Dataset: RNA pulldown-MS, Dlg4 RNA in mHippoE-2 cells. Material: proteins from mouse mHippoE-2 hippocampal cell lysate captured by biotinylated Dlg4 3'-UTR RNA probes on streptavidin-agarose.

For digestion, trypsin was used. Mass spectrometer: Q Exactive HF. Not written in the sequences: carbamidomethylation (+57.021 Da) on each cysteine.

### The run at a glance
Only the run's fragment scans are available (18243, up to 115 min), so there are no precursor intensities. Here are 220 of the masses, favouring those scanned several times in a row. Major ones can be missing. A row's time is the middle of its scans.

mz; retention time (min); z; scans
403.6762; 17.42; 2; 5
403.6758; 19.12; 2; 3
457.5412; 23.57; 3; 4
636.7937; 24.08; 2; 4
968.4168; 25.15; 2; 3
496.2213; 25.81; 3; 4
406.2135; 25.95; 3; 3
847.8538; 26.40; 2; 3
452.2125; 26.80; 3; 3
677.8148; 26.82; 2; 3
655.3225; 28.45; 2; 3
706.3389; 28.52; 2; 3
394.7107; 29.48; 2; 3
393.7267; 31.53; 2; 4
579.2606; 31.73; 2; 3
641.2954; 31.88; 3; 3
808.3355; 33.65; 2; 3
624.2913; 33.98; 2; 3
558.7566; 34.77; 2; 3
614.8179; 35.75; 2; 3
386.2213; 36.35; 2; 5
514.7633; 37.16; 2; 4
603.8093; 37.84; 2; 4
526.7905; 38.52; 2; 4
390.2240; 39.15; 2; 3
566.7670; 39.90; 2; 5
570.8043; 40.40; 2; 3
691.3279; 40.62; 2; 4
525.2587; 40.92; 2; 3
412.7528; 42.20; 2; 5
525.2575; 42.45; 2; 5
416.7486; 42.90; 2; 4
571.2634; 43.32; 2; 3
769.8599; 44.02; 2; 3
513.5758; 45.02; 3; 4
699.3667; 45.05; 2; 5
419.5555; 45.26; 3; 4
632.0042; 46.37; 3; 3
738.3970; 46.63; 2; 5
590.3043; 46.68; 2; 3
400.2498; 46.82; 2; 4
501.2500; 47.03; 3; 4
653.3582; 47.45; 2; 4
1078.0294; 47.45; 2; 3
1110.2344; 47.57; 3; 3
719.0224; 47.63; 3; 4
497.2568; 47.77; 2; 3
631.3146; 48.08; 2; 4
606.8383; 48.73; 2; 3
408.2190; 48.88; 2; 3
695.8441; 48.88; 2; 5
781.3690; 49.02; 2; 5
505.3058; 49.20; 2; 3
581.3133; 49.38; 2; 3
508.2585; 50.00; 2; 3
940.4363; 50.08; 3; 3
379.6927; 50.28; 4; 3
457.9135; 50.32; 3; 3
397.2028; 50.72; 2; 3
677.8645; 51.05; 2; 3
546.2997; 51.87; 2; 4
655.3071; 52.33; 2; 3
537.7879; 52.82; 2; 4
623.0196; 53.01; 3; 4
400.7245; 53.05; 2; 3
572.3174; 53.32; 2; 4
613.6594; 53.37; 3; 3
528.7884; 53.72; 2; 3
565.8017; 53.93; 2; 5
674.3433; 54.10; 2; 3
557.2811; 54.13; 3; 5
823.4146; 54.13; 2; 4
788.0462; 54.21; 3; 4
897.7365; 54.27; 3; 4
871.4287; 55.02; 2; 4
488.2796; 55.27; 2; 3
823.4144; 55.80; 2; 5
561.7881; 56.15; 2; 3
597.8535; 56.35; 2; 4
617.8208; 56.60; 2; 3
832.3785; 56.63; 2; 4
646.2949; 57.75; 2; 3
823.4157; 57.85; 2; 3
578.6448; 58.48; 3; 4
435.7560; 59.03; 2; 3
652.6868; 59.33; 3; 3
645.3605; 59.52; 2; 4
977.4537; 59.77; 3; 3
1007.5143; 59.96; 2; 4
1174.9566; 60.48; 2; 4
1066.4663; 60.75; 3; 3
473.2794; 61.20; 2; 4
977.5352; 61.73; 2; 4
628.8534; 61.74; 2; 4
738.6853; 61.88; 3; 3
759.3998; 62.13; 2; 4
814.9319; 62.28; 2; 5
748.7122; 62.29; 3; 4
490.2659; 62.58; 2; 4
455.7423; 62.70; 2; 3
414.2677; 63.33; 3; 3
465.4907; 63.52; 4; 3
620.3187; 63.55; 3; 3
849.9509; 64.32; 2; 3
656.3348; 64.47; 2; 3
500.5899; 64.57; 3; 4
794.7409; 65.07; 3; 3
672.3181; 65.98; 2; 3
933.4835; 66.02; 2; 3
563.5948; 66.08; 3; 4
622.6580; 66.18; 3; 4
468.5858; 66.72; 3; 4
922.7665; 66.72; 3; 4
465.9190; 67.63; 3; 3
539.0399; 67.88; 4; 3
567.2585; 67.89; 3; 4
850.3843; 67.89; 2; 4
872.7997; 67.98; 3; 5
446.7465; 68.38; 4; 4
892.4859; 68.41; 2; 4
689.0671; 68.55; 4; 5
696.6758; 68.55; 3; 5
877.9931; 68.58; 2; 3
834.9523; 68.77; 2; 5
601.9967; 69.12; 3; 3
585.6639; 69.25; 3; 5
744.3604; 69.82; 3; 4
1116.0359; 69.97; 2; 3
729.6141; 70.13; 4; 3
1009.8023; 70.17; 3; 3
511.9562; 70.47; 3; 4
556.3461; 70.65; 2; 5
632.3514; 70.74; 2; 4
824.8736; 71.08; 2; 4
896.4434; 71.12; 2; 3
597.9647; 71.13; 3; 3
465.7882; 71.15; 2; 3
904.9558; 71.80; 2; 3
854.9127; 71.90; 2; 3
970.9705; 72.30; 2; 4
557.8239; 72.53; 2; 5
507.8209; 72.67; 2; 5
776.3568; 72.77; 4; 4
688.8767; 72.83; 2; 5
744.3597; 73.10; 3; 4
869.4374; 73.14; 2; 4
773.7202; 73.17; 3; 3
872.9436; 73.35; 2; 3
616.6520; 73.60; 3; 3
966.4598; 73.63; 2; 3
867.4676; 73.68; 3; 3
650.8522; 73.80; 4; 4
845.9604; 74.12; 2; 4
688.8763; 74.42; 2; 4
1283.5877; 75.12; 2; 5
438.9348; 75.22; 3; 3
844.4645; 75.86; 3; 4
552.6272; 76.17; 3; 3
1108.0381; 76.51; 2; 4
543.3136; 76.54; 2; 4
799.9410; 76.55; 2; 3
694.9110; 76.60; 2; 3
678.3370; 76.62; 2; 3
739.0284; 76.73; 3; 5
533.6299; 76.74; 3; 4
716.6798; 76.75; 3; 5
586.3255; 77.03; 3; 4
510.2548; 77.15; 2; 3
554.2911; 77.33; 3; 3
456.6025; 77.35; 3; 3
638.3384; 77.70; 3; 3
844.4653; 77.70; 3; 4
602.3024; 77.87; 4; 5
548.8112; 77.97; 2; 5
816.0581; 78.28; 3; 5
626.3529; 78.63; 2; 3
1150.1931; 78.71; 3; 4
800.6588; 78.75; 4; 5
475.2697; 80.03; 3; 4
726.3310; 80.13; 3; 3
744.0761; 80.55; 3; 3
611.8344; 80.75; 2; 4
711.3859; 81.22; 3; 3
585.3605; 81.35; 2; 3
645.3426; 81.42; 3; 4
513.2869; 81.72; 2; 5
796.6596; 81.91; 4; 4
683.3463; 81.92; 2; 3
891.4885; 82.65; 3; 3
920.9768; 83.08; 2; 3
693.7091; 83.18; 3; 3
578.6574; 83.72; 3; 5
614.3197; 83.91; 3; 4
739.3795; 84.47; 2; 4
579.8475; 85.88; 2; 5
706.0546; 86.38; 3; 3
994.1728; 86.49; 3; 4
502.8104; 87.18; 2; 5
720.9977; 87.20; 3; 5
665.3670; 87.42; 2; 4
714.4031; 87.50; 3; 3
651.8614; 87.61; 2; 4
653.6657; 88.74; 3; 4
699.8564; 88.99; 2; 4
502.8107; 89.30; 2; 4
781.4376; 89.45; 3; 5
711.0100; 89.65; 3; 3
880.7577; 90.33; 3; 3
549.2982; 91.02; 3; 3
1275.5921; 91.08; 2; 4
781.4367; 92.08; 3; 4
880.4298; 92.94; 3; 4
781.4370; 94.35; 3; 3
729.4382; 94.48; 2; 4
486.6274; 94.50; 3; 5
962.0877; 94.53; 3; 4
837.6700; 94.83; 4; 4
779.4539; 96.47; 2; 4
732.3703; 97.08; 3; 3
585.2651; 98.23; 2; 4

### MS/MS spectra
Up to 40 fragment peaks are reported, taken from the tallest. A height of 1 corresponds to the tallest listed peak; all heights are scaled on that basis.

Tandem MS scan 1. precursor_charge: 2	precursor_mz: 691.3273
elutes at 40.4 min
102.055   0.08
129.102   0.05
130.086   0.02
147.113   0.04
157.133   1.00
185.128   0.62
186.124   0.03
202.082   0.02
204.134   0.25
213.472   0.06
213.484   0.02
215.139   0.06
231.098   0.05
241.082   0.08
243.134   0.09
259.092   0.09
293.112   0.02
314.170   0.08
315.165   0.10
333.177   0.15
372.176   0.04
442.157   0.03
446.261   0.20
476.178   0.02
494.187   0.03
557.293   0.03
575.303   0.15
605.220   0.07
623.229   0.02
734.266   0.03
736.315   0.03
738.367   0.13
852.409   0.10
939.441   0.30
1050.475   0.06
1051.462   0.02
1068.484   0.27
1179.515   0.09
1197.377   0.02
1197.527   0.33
Labelled peaks: 157.133 is a2, 185.128 is b2, 1197.527 is y10, 939.441 is y8, 1068.484 is y9, 204.134 is y2, 446.261 is y4, 333.177 is y3, 575.303 is y5, 738.367 is y6, 315.165 is y3-18, 852.409 is y7, 259.092 is internal EE, 1179.515 is y10-18, 243.134 is internal LE, 241.082 is internal EE-18, 314.170 is b3, 102.055 is E immonium, 1050.475 is y9-18, 215.139 is internal LE-28, 129.102 is y1-18, 231.098 is internal EE-28, 147.113 is y1, 372.176 is internal LEE, 557.293 is y5-18, 494.187 is internal ESNY, 186.124 is y2-18, 130.086 is y1-17, 293.112 is internal YE, 202.082 is internal SN, 1051.462 is y9-17
Shortlist:
  ALEESNYELEGK	almost certain
Source protein: Keratin, type I cytoskeletal 10 (KRT10, P13645, Homo sapiens) (or a close relative), a common contaminant

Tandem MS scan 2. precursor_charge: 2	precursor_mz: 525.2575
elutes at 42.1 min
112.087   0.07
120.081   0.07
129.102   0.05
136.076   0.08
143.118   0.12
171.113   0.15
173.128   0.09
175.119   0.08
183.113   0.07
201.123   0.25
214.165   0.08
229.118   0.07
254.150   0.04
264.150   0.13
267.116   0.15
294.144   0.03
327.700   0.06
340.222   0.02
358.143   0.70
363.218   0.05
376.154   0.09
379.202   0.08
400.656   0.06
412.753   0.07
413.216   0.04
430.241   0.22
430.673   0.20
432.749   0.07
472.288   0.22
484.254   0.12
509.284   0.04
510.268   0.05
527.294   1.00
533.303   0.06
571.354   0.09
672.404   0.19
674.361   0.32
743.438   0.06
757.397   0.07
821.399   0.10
Labelled peaks: 527.294 is y5, 358.143 is b3-18, 674.361 is y6, 201.123 is a2, 430.241 is y4, 264.150 is y5^2, 821.399 is y7, 376.154 is b3, 175.119 is y1, 112.087 is R-17 immonium, 229.118 is b2, 120.081 is F immonium, 757.397 is y7-64, 510.268 is y5-17, 509.284 is y5-18, 413.216 is y4-17
Shortlist:
  EVM(ox)FPPGTR	almost certain
Source protein: RNA-binding protein Musashi homolog 2 (Msi2, Q920Q6)

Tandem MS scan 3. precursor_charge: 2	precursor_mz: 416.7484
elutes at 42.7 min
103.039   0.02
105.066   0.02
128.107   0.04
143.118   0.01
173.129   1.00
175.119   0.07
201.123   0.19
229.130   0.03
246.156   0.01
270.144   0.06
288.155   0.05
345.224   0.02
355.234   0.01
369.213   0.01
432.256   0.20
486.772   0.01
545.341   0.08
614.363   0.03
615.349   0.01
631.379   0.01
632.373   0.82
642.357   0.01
Labelled peaks: 173.129 is a2, 632.373 is y6, 432.256 is y4, 201.123 is b2, 545.341 is y5, 175.119 is y1, 270.144 is b3-18, 288.155 is b3, 229.130 is y2-17, 614.363 is y6-18, 345.224 is y3, 615.349 is y6-17, 246.156 is y2
Shortlist:
  SISISVAR	almost certain
Source protein: Keratin, type II cytoskeletal 1 (KRT1, P04264, Homo sapiens) (or a close relative), a common contaminant

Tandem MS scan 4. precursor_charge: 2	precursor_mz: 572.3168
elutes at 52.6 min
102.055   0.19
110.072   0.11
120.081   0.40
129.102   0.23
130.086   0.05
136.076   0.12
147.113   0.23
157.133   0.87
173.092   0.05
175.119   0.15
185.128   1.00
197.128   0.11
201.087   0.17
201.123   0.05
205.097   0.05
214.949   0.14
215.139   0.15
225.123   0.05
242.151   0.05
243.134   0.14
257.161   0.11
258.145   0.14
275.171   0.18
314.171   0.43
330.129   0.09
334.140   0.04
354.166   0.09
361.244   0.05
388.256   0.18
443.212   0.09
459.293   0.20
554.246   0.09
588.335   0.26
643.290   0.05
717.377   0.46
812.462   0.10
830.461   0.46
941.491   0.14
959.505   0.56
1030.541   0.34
Labelled peaks: 185.128 is b2, 157.133 is a2, 959.505 is y8, 830.461 is y7, 717.377 is y6, 314.171 is b3, 1030.541 is y9, 588.335 is y5, 147.113 is y1, 129.102 is y1-18, 459.293 is y4, 102.055 is E immonium, 275.171 is y2, 388.256 is y3, 201.087 is internal AE, 215.139 is internal EL-28, 258.145 is y2-17, 941.491 is y8-18, 243.134 is internal EL, 257.161 is y2-18, 443.212 is internal AELE, 330.129 is internal EEA, 173.092 is internal AE-28, 130.086 is y1-17, 242.151 is internal LQ, 225.123 is internal EL-18
Shortlist:
  LAELEEALQK	almost certain
Source protein: Keratin, type II cytoskeletal 5 (KRT5, P13647, Homo sapiens) (or a close relative), a common contaminant

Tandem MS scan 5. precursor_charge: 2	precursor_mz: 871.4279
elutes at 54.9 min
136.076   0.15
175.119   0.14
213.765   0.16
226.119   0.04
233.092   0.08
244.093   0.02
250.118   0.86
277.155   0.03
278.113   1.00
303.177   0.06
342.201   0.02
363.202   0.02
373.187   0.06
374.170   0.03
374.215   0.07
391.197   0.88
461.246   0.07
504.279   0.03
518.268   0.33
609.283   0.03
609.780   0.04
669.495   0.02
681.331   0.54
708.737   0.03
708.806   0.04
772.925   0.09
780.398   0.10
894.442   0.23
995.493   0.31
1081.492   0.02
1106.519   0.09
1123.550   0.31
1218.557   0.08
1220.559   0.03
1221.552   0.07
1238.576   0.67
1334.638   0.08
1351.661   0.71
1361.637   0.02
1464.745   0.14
Labelled peaks: 278.113 is b2, 391.197 is b3, 250.118 is a2, 1351.661 is y12, 1238.576 is y11, 681.331 is y6, 518.268 is y5, 995.493 is y9, 1123.550 is y10, 894.442 is y8, 136.076 is Y immonium, 1464.745 is y13, 175.119 is y1, 780.398 is y7, 1106.519 is y10-17, 1334.638 is y12-17, 1221.552 is y11-17, 461.246 is y4, 374.215 is y3, 303.177 is y2, 373.187 is b3-18, 374.170 is b3-17, 1220.559 is y11-18, 504.279 is b4, 277.155 is internal YI, 363.202 is a3, 342.201 is internal ILD, 244.093 is internal DQ
Shortlist:
  NYILDQTNVYGSAQR	almost certain
Source protein: Heterogeneous nuclear ribonucleoprotein U-like protein 1 (Hnrnpul1, Q8VDM6)

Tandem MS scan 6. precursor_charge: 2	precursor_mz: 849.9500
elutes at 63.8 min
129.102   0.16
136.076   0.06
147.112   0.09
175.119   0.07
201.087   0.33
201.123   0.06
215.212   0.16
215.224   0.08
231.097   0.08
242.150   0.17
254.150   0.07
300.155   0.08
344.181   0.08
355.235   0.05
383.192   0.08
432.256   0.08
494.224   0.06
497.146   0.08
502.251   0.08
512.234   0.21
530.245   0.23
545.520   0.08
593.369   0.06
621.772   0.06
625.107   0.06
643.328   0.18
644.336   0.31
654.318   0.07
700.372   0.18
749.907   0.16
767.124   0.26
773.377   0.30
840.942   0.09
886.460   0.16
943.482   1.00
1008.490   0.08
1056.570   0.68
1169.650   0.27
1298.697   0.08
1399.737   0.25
Labelled peaks: 943.482 is y8, 1056.570 is y9, 201.087 is b2, 644.336 is y5, 773.377 is y6, 1169.650 is y10, 1399.737 is y12, 530.245 is b5, 512.234 is b5-18, 643.328 is b6, 700.372 is y12^2, 749.907 is y13^2, 129.102 is y1-18, 886.460 is y7, 840.942 is precursor-18^2, 147.112 is y1, 1298.697 is y11, 300.155 is b3, 432.256 is y3, 502.251 is a5, 231.097 is internal TE, 383.192 is b4-18, 344.181 is internal TEI, 201.123 is internal VT
Shortlist:
  EAVTEILGIEPDREK	almost certain
Source protein: Translin (Tsn, Q62348)

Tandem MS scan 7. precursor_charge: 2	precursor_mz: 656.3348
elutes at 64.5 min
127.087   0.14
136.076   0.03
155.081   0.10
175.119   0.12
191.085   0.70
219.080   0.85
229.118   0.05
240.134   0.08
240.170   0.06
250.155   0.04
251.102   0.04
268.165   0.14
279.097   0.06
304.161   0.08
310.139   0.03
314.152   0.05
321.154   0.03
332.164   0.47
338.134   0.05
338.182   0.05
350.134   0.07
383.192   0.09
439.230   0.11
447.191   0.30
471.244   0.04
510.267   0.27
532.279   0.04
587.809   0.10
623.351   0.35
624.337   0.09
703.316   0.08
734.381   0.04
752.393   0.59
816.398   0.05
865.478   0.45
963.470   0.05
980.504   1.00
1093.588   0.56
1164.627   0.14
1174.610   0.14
Labelled peaks: 980.504 is y8, 219.080 is b2, 191.085 is a2, 752.393 is y6, 1093.588 is y9, 332.164 is b3, 865.478 is y7, 623.351 is y5, 447.191 is b4, 510.267 is y4, 1164.627 is y10, 268.165 is b3-64, 175.119 is y1, 439.230 is y3, 155.081 is b2-64, 383.192 is b4-64, 624.337 is precursor-64^2, 314.152 is b3-18, 338.182 is y2, 229.118 is internal LD, 963.470 is y8-17, 734.381 is y6-18, 471.244 is internal LDIE, 321.154 is y2-17, 136.076 is Y immonium
Shortlist:
  M(ox)ALDIEIATYR	almost certain
Source protein: Vimentin (Vim, P20152) (or a close relative)

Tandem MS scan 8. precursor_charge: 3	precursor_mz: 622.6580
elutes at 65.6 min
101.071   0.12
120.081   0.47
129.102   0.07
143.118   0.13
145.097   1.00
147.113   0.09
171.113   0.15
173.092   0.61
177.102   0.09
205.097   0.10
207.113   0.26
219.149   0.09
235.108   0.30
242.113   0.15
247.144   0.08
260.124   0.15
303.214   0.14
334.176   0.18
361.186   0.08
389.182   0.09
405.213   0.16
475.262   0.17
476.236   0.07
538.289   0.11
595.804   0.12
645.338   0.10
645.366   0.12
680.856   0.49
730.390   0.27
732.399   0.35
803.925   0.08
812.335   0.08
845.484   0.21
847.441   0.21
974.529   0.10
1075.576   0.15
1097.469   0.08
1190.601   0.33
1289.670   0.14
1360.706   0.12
Labelled peaks: 145.097 is a2, 173.092 is b2, 680.856 is y13^2, 120.081 is F immonium, 732.399 is y7, 1190.601 is y11, 235.108 is internal SF, 730.390 is y14^2, 207.113 is internal SF-28, 847.441 is y16^2, 845.484 is y8, 334.176 is internal SFV, 475.262 is y4, 405.213 is internal ASFV, 242.113 is b3-18, 1075.576 is y10, 260.124 is b3, 171.113 is internal VA, 1289.670 is y12, 303.214 is y2, 143.118 is internal VA-28, 1360.706 is y13, 645.366 is y6, 595.804 is y11^2, 538.289 is y10^2, 974.529 is y9, 645.338 is y12^2, 147.113 is y1, 389.182 is b4-18, 219.149 is internal FV-28, 803.925 is y15^2, 247.144 is internal FV, 129.102 is y1-18
Shortlist:
  TASFVAVDTELSGLGDRK	almost certain
Source protein: Target of EGR1 protein 1 (Toe1, Q9D2E2)

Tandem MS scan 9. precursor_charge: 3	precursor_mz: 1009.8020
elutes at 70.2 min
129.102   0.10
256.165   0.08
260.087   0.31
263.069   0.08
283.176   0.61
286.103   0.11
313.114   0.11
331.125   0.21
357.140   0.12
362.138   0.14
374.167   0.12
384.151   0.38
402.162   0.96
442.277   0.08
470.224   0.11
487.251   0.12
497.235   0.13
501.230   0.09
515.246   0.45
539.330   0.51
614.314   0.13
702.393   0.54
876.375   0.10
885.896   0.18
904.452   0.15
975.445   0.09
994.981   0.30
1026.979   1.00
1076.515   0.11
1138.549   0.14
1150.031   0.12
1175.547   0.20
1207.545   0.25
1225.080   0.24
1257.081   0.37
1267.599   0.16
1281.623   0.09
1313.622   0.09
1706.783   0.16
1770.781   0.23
Labelled peaks: 1026.979 is y18^2, 402.162 is b5, 283.176 is internal PGK, 702.393 is y6, 539.330 is y5, 515.246 is b6, 384.151 is b5-18, 1257.081 is y22^2, 260.087 is b3, 994.981 is y18-64^2, 1207.545 is y21^2, 1225.080 is y22-64^2, 1770.781 is y15, 331.125 is b4, 1175.547 is y21-64^2, 885.896 is y15^2, 1267.599 is y11, 1706.783 is y15-64, 904.452 is y8, 1138.549 is y10, 362.138 is internal VDM(ox), 497.235 is b6-18, 614.314 is b7, 1150.031 is y20^2, 374.167 is a5, 487.251 is a6, 313.114 is b4-18, 1076.515 is y19^2, 876.375 is b9, 1313.622 is y23^2, 1281.623 is y23-64^2, 975.445 is b10, 256.165 is internal AAI, 263.069 is internal DM(ox), 442.277 is y4
Shortlist:
  SGDAAIVDM(ox)VPGKPM(ox)CVESFSDYPPLGR	almost certain
Source protein: Elongation factor 1-alpha 1 (Eef1a1, P10126)

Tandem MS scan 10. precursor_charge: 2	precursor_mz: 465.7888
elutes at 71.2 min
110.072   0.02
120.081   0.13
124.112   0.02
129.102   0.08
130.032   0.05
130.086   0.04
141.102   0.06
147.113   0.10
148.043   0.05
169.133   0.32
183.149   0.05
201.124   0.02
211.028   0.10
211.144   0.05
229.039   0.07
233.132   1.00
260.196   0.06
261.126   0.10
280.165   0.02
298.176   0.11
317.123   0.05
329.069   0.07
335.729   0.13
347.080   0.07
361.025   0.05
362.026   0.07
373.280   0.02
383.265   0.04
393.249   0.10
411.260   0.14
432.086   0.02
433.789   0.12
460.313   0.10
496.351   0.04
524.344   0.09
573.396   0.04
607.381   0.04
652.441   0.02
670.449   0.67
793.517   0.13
Labelled peaks: 233.132 is a2, 670.449 is y6, 411.260 is internal LPLS, 335.729 is y6^2, 433.789 is precursor-64^2, 298.176 is internal PLS, 147.113 is y1, 460.313 is y4, 261.126 is b2, 524.344 is internal PLSLL, 129.102 is y1-18, 260.196 is y2, 183.149 is internal LP-28, 211.144 is internal LP, 130.086 is y1-17, 383.265 is y7-18^2, 573.396 is y5, 607.381 is b6-64, 373.280 is y3, 652.441 is y6-18, 201.124 is internal LS, 280.165 is internal PLS-18
Shortlist:
  M(ox)LPLSLLK	almost certain
Source protein: U6 snRNA-associated Sm-like protein LSm4 (Lsm4, Q9QXA5)

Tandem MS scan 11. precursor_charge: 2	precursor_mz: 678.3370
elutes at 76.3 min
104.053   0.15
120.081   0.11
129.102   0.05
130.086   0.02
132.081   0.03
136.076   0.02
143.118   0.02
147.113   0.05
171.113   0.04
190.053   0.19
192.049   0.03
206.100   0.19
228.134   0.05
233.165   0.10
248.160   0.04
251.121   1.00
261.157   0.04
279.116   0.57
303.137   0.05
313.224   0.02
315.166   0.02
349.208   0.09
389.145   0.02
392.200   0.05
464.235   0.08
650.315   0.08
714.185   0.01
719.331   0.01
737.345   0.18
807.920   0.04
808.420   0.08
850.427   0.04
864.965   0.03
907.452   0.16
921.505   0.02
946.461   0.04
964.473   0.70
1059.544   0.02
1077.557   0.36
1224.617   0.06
Labelled peaks: 251.121 is a2, 964.473 is y9, 279.116 is b2, 1077.557 is y10, 737.345 is y6, 907.452 is y8, 104.053 is M immonium, 120.081 is F immonium, 233.165 is internal FI-28, 349.208 is y3, 650.315 is y5, 464.235 is y4, 1224.617 is y11, 129.102 is y1-18, 147.113 is y1, 392.200 is b3, 228.134 is internal IGG, 850.427 is y7, 261.157 is internal FI, 946.461 is y9-18, 248.160 is y2, 171.113 is internal IG, 389.145 is internal SWD, 1059.544 is y10-18, 130.086 is y1-17, 315.166 is internal GGLS, 143.118 is internal IG-28, 719.331 is y6-18
Shortlist:
  MFIGGLSWDTTK	almost certain
Source protein: Heterogeneous nuclear ribonucleoprotein D0 (Hnrnpd, Q60668)

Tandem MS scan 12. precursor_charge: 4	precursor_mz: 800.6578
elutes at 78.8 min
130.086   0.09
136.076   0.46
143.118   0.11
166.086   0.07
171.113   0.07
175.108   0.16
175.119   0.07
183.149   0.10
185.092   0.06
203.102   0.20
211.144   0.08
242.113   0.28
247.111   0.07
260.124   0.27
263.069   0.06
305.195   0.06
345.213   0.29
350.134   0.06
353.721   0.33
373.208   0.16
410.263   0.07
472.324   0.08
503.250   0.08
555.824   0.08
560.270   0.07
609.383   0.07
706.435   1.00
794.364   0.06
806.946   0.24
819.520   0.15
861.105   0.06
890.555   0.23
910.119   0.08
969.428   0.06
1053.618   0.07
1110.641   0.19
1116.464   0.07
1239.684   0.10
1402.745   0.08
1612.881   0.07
Labelled peaks: 706.435 is y6, 136.076 is Y immonium, 353.721 is y6^2, 345.213 is a4, 242.113 is b3-18, 260.124 is b3, 806.946 is y14^2, 890.555 is y8, 203.102 is b2, 1110.641 is y10, 373.208 is b4, 175.108 is a2, 819.520 is y7, 143.118 is internal GI-28, 1239.684 is y11, 183.149 is internal PI-28, 1402.745 is y12, 211.144 is internal PI, 472.324 is y4, 503.250 is internal PIYE, 555.824 is y10^2, 1612.881 is y14, 410.263 is y7^2, 171.113 is internal GI, 247.111 is internal VM(ox), 1053.618 is y9, 175.119 is y1, 609.383 is y5, 560.270 is internal PIYEG, 861.105 is y24^3, 350.134 is internal YEG, 794.364 is b16^2, 185.092 is b2-18, 305.195 is y5^2, 263.069 is internal M(ox)D
Shortlist:
  TTGIVM(ox)DSGDGVTHTVPIYEGYALPHAILR	almost certain
Source protein: Actin, cytoplasmic 2 (Actg1, P63260) (or a close relative)

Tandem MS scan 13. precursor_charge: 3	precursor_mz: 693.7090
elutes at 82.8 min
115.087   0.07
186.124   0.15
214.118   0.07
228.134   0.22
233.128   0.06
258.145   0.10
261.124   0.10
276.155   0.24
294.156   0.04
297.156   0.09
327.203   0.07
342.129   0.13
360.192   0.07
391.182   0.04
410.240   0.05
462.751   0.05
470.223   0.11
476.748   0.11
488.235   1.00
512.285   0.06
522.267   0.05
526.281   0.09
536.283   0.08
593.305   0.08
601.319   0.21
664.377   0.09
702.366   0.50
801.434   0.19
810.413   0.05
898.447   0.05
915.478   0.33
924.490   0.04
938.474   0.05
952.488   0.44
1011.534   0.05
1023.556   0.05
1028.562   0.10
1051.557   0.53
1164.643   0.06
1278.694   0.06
Labelled peaks: 488.235 is y4, 1051.557 is b10, 702.366 is y6, 952.488 is b9, 915.478 is y8, 276.155 is y2, 228.134 is internal IN, 601.319 is y5, 801.434 is y7, 186.124 is internal NV-28, 342.129 is internal PDE, 476.748 is b9^2, 470.223 is y4-18, 258.145 is a3, 1028.562 is y9, 261.124 is internal PY, 526.281 is b10^2, 297.156 is b6^2, 536.283 is b5, 593.305 is b6, 214.118 is internal NV, 327.203 is internal VIN, 360.192 is internal VPY, 1164.643 is b11, 233.128 is internal PY-28, 1278.694 is b12, 898.447 is y8-17, 1023.556 is a10, 294.156 is internal HGV, 924.490 is a9, 391.182 is y3
Shortlist:
  GIDIHGVPYVINVTLPDEK	almost certain
Source protein: ATP-dependent RNA helicase DDX1 (Ddx1, Q91VR5)

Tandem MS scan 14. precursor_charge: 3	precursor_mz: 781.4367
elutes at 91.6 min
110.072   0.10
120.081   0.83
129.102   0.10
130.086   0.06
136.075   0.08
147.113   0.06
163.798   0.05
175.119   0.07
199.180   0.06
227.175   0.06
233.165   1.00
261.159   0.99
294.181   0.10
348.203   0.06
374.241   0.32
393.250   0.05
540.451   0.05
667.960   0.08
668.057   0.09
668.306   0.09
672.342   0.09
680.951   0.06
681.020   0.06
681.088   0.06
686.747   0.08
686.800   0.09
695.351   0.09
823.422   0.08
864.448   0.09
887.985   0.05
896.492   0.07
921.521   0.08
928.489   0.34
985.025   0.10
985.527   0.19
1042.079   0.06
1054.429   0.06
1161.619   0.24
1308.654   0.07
Labelled peaks: 233.165 is a2, 261.159 is b2, 120.081 is F immonium, 928.489 is y16^2, 374.241 is b3, 1161.619 is y10, 985.527 is y17^2 13C, 985.025 is y17^2, 110.072 is H immonium, 129.102 is y1-18, 294.181 is y2, 695.351 is internal PLHSLM(ox), 864.448 is y7, 823.422 is y14^2, 1308.654 is y11, 896.492 is y16-64^2, 147.113 is y1, 348.203 is internal PLH, 227.175 is internal LI, 199.180 is internal LI-28, 130.086 is y1-17, 393.250 is y3
Shortlist:
  FLIIPLHSLM(ox)PTVNQTQVFK	almost certain
Source protein: ATP-dependent DNA/RNA helicase DHX36 (Dhx36, Q8VHK9)

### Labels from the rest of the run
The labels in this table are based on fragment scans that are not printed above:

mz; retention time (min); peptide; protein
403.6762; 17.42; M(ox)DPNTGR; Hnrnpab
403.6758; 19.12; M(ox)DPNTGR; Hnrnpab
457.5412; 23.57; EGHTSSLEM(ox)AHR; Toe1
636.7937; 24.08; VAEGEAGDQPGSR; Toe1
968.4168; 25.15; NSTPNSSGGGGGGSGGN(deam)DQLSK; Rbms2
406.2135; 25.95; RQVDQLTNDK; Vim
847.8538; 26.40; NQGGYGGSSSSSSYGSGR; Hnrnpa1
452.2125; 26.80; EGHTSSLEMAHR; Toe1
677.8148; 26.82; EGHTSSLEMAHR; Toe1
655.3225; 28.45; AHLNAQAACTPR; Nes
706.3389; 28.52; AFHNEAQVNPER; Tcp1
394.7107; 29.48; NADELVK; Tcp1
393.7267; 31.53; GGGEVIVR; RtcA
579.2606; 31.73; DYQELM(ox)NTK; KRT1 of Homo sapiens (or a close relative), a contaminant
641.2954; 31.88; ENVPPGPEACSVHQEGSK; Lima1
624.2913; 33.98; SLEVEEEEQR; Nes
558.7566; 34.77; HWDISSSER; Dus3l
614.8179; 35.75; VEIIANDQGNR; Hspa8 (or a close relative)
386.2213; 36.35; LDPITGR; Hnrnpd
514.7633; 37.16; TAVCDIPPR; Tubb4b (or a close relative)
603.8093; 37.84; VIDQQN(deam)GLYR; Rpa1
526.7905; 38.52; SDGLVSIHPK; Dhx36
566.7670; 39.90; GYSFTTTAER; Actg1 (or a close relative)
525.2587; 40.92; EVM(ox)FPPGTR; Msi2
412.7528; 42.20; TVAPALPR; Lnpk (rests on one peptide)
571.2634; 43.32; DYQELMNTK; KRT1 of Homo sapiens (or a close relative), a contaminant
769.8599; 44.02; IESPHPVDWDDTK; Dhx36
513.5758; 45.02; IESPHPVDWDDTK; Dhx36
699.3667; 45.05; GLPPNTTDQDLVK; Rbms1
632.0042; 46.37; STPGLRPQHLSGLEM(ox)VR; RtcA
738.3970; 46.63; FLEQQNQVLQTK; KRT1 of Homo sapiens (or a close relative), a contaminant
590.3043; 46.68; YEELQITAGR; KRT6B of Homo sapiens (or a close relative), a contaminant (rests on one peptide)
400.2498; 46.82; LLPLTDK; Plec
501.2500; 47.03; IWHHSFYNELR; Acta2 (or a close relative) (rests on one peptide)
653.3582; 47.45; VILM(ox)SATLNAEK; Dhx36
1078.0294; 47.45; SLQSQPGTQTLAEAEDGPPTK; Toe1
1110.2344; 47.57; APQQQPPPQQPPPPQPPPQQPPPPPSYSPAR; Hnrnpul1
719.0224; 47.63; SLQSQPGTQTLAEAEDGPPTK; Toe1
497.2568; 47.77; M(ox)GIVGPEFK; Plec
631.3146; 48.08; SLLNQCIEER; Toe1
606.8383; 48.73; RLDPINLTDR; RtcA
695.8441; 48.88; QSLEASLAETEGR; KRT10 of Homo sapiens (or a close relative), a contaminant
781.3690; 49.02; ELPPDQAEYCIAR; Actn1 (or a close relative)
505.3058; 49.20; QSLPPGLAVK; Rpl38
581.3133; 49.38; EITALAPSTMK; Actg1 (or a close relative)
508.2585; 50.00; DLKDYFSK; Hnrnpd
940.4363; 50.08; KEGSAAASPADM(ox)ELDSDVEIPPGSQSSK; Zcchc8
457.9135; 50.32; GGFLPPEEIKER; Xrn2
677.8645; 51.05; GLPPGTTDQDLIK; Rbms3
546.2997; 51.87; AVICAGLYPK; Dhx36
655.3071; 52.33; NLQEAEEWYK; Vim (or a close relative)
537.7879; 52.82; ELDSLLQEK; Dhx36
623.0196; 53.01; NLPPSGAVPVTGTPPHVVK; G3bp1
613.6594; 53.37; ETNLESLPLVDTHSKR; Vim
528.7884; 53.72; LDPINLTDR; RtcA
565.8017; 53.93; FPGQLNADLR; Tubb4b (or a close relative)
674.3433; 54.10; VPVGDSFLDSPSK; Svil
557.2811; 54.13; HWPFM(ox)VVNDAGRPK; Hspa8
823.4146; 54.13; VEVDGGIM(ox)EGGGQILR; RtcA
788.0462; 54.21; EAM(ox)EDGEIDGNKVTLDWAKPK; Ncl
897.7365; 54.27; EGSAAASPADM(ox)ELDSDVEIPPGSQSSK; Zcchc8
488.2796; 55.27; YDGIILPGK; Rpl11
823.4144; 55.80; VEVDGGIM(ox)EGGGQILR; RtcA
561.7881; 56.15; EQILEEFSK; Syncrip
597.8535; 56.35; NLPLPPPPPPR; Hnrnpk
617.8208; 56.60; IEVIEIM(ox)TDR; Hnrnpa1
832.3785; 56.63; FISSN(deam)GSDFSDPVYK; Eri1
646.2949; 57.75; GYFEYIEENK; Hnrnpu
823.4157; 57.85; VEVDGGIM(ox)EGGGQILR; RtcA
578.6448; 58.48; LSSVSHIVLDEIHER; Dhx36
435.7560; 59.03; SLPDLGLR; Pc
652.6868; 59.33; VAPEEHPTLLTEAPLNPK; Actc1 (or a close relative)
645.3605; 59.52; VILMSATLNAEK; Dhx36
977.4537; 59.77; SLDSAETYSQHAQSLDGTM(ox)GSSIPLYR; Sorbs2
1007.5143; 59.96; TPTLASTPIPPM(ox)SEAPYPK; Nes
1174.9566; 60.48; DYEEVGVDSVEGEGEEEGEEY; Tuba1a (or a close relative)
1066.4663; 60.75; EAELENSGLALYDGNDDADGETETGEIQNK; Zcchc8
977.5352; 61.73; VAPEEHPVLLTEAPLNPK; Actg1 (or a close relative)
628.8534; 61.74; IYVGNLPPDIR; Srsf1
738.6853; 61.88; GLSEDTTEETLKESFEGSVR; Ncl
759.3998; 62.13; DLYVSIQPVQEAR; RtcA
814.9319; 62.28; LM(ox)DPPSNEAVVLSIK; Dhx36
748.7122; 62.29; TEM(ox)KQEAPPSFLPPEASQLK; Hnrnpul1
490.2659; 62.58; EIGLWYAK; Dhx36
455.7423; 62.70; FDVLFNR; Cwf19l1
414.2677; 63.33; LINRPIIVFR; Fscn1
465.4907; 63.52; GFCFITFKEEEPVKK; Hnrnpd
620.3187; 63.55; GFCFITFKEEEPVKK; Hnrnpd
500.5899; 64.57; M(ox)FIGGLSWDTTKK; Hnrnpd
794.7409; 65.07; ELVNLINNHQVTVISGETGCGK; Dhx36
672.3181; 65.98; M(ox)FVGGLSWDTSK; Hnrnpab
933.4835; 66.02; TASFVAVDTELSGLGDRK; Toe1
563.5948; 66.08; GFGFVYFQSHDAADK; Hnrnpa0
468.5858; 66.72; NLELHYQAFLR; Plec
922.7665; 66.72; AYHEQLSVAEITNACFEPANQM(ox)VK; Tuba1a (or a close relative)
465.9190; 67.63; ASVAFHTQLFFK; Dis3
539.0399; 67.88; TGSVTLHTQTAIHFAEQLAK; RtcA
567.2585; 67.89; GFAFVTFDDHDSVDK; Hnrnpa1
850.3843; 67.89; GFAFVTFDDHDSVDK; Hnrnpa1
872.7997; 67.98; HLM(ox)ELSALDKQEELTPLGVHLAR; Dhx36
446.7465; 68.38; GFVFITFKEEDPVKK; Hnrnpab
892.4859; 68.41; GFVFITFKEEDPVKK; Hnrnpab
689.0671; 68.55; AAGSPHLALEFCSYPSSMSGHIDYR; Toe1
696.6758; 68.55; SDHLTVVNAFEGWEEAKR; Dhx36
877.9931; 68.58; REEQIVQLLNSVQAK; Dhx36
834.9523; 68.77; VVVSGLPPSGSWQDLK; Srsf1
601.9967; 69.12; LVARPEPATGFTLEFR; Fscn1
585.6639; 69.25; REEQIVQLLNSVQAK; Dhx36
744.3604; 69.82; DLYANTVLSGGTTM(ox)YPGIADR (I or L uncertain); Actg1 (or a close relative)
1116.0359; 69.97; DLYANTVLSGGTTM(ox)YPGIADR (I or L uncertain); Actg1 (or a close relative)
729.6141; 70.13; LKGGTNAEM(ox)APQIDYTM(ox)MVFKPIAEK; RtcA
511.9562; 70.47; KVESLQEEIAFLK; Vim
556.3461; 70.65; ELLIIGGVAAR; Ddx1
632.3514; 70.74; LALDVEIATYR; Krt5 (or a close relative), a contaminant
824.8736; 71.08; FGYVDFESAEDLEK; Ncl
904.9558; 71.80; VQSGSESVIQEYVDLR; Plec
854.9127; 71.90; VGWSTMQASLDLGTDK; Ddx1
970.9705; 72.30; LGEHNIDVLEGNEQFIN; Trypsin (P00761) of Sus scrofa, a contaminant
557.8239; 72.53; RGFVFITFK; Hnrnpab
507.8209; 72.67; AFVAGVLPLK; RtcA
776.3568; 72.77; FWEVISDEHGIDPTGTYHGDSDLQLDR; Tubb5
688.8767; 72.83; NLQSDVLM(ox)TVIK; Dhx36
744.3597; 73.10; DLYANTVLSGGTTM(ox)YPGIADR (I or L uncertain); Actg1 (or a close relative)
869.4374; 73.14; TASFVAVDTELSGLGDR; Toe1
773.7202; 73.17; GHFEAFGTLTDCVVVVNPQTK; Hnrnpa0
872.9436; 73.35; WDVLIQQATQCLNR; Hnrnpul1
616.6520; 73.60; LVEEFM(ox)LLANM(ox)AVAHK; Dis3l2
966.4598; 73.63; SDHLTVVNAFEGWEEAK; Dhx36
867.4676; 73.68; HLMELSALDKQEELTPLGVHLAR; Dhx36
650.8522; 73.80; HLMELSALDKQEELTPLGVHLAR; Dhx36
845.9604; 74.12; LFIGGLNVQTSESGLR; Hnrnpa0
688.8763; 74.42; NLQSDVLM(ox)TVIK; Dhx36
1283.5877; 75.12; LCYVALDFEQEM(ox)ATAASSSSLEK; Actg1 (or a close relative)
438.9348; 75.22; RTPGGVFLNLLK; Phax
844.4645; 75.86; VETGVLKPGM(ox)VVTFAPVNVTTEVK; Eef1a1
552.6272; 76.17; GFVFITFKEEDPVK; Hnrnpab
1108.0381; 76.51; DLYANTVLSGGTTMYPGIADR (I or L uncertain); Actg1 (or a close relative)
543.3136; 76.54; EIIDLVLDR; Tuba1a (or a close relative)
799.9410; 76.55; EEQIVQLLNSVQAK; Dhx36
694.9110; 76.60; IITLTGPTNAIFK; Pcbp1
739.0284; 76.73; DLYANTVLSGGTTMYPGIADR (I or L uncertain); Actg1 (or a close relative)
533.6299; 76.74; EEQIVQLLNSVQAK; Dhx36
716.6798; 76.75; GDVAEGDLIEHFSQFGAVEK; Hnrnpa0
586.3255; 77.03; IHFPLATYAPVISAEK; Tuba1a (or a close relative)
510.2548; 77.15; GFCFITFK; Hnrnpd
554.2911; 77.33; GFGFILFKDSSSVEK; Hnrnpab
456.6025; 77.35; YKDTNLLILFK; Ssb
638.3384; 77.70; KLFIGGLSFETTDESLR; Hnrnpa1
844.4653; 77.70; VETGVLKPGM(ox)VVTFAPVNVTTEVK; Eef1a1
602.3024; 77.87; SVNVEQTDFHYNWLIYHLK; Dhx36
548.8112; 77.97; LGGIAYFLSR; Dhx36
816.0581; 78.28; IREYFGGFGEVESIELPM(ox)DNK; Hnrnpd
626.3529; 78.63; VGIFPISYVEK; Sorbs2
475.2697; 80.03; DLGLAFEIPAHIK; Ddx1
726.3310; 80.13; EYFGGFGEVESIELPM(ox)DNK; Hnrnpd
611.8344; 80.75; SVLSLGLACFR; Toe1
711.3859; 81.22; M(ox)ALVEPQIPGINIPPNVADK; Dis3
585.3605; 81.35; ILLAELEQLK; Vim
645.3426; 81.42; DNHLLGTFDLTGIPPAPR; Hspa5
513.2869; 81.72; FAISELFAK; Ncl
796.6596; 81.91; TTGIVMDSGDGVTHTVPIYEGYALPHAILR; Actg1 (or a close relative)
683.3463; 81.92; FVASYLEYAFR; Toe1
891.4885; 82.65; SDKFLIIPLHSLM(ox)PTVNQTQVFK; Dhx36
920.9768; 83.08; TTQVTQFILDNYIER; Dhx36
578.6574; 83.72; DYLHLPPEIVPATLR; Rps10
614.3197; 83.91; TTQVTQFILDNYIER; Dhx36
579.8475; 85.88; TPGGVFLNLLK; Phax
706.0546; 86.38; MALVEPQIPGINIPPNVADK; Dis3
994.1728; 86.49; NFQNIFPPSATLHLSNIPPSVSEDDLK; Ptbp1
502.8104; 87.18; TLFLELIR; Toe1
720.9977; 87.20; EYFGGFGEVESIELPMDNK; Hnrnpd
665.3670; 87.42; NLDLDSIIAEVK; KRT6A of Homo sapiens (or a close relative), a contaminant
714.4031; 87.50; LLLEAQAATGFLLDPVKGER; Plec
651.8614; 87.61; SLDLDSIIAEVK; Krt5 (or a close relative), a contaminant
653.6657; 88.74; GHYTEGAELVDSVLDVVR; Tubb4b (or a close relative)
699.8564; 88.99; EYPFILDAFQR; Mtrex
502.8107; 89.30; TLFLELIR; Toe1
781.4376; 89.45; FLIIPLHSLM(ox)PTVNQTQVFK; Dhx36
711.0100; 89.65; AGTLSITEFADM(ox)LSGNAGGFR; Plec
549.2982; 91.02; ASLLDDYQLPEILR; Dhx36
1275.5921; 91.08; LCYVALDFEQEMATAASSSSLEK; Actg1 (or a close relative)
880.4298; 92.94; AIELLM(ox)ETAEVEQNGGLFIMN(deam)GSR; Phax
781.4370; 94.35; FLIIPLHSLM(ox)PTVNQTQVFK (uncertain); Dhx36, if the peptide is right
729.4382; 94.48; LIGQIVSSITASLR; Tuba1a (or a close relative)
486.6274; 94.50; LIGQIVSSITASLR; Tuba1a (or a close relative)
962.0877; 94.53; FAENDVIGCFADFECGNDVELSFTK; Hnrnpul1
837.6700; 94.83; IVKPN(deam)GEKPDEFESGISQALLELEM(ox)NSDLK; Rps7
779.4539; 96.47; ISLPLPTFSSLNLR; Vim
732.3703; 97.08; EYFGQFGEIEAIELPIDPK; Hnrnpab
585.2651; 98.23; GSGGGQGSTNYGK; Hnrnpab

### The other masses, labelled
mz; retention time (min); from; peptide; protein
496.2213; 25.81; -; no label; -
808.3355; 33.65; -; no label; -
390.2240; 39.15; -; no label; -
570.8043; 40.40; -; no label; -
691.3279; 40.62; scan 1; ALEESNYELEGK; KRT10 of Homo sapiens (or a close relative), a contaminant
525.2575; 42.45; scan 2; EVM(ox)FPPGTR; Msi2
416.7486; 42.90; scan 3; SISISVAR; KRT1 of Homo sapiens (or a close relative), a contaminant
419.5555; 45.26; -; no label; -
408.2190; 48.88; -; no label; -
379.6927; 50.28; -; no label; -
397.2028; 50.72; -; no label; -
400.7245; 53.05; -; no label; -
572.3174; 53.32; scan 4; LAELEEALQK; KRT5 of Homo sapiens (or a close relative), a contaminant
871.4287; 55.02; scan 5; NYILDQTNVYGSAQR; Hnrnpul1
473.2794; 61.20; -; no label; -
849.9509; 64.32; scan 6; EAVTEILGIEPDREK; Tsn
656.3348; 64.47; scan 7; M(ox)ALDIEIATYR; Vim (or a close relative)
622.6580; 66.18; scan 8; TASFVAVDTELSGLGDRK; Toe1
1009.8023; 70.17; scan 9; SGDAAIVDM(ox)VPGKPM(ox)CVESFSDYPPLGR; Eef1a1
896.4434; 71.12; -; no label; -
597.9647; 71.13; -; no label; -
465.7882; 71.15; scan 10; M(ox)LPLSLLK; Lsm4
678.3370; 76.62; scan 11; MFIGGLSWDTTK; Hnrnpd
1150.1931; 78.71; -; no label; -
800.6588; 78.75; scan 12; TTGIVM(ox)DSGDGVTHTVPIYEGYALPHAILR; Actg1 (or a close relative)
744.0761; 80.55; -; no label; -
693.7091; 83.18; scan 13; GIDIHGVPYVINVTLPDEK; Ddx1
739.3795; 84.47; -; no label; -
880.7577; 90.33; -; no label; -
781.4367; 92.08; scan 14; FLIIPLHSLM(ox)PTVNQTQVFK; Dhx36

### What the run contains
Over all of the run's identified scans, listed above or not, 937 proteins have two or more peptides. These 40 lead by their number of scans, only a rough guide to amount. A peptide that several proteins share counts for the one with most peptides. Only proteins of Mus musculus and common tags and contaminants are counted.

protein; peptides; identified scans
Plectin (Plec, Q9QXS1); 360; 674
Actin, cytoplasmic 2 (Actg1, P63260); 38; 419
ATP-dependent DNA/RNA helicase DHX36 (Dhx36, Q8VHK9); 69; 417
Heterogeneous nuclear ribonucleoprotein A/B (Hnrnpab, Q99020); 40; 371
Trypsin (P00761, Sus scrofa), a common contaminant; 8; 228
Heterogeneous nuclear ribonucleoprotein U-like protein 1 (Hnrnpul1, Q8VDM6); 56; 207
Vimentin (Vim, P20152); 53; 190
ATP-dependent RNA helicase DDX1 (Ddx1, Q91VR5); 60; 185
Heterogeneous nuclear ribonucleoprotein D0 (Hnrnpd, Q60668); 34; 176
RNA 3'-terminal phosphate cyclase (RtcA, Q9D7H3); 27; 176
Target of EGR1 protein 1 (Toe1, Q9D2E2); 31; 156
Filamin-A (Flna, Q8BTM8); 99; 144
Alpha-actinin-1 (Actn1, Q7TPR4); 58; 117
Myosin-9 (Myh9, Q8VDD5); 83; 116
Exosome RNA helicase MTR4 (Mtrex, Q9CZU3); 58; 113
Nestin (Nes, Q6P5H2); 68; 112
Cytospin-A (Specc1l, Q2KN98); 64; 112
Leucine zipper protein 1 (Luzp1, Q8R4U7); 69; 110
Heterogeneous nuclear ribonucleoprotein A1 (Hnrnpa1, P49312); 26; 105
Nucleolin (Ncl, P09405); 35; 100
Heat shock cognate 71 kDa protein (Hspa8, P63017); 42; 99
Protein phosphatase 1 regulatory subunit 12A (Ppp1r12a, Q9DBR7); 58; 97
Tubulin beta-4B chain (Tubb4b, P68372); 27; 97
Elongation factor 1-alpha 1 (Eef1a1, P10126); 24; 97
Tubulin alpha-1A chain (Tuba1a, P68369) (or a close relative); 27; 95
Acetyl-CoA carboxylase 1 (Acaca, Q5SWU9); 71; 90
Ras GTPase-activating-like protein IQGAP1 (Iqgap1, Q9JKF1); 67; 90
Exosome complex exonuclease RRP44 (Dis3, Q9CSH3); 52; 89
RNA-splicing ligase RtcB homolog (Rtcb, Q99LF4); 34; 88
tRNA-dihydrouridine(47) synthase [NAD(P)(+)]-like (Dus3l, Q91XI1); 36; 83
Clathrin heavy chain 1 (Cltc, Q68FD5); 60; 81
DIS3-like exonuclease 2 (Dis3l2, Q8CI75); 43; 75
Zinc finger CCHC domain-containing protein 8 (Zcchc8, Q9CYA6); 28; 75
E3 ubiquitin-protein ligase UBR5 (Ubr5, Q80TP3); 59; 74
Phosphorylated adapter RNA export protein (Phax, Q9JJT9); 30; 74
Supervillin (Svil, Q8K4L3); 57; 73
5'-3' exoribonuclease 2 (Xrn2, Q9DBR1); 42; 73
Stalled ribosome sensor GCN1 (Gcn1, E9PVA8); 63; 72
Striated muscle-specific serine/threonine-protein kinase (Speg, Q62407); 57; 69
Probable ATP-dependent RNA helicase DDX5 (Ddx5, Q61656); 42; 69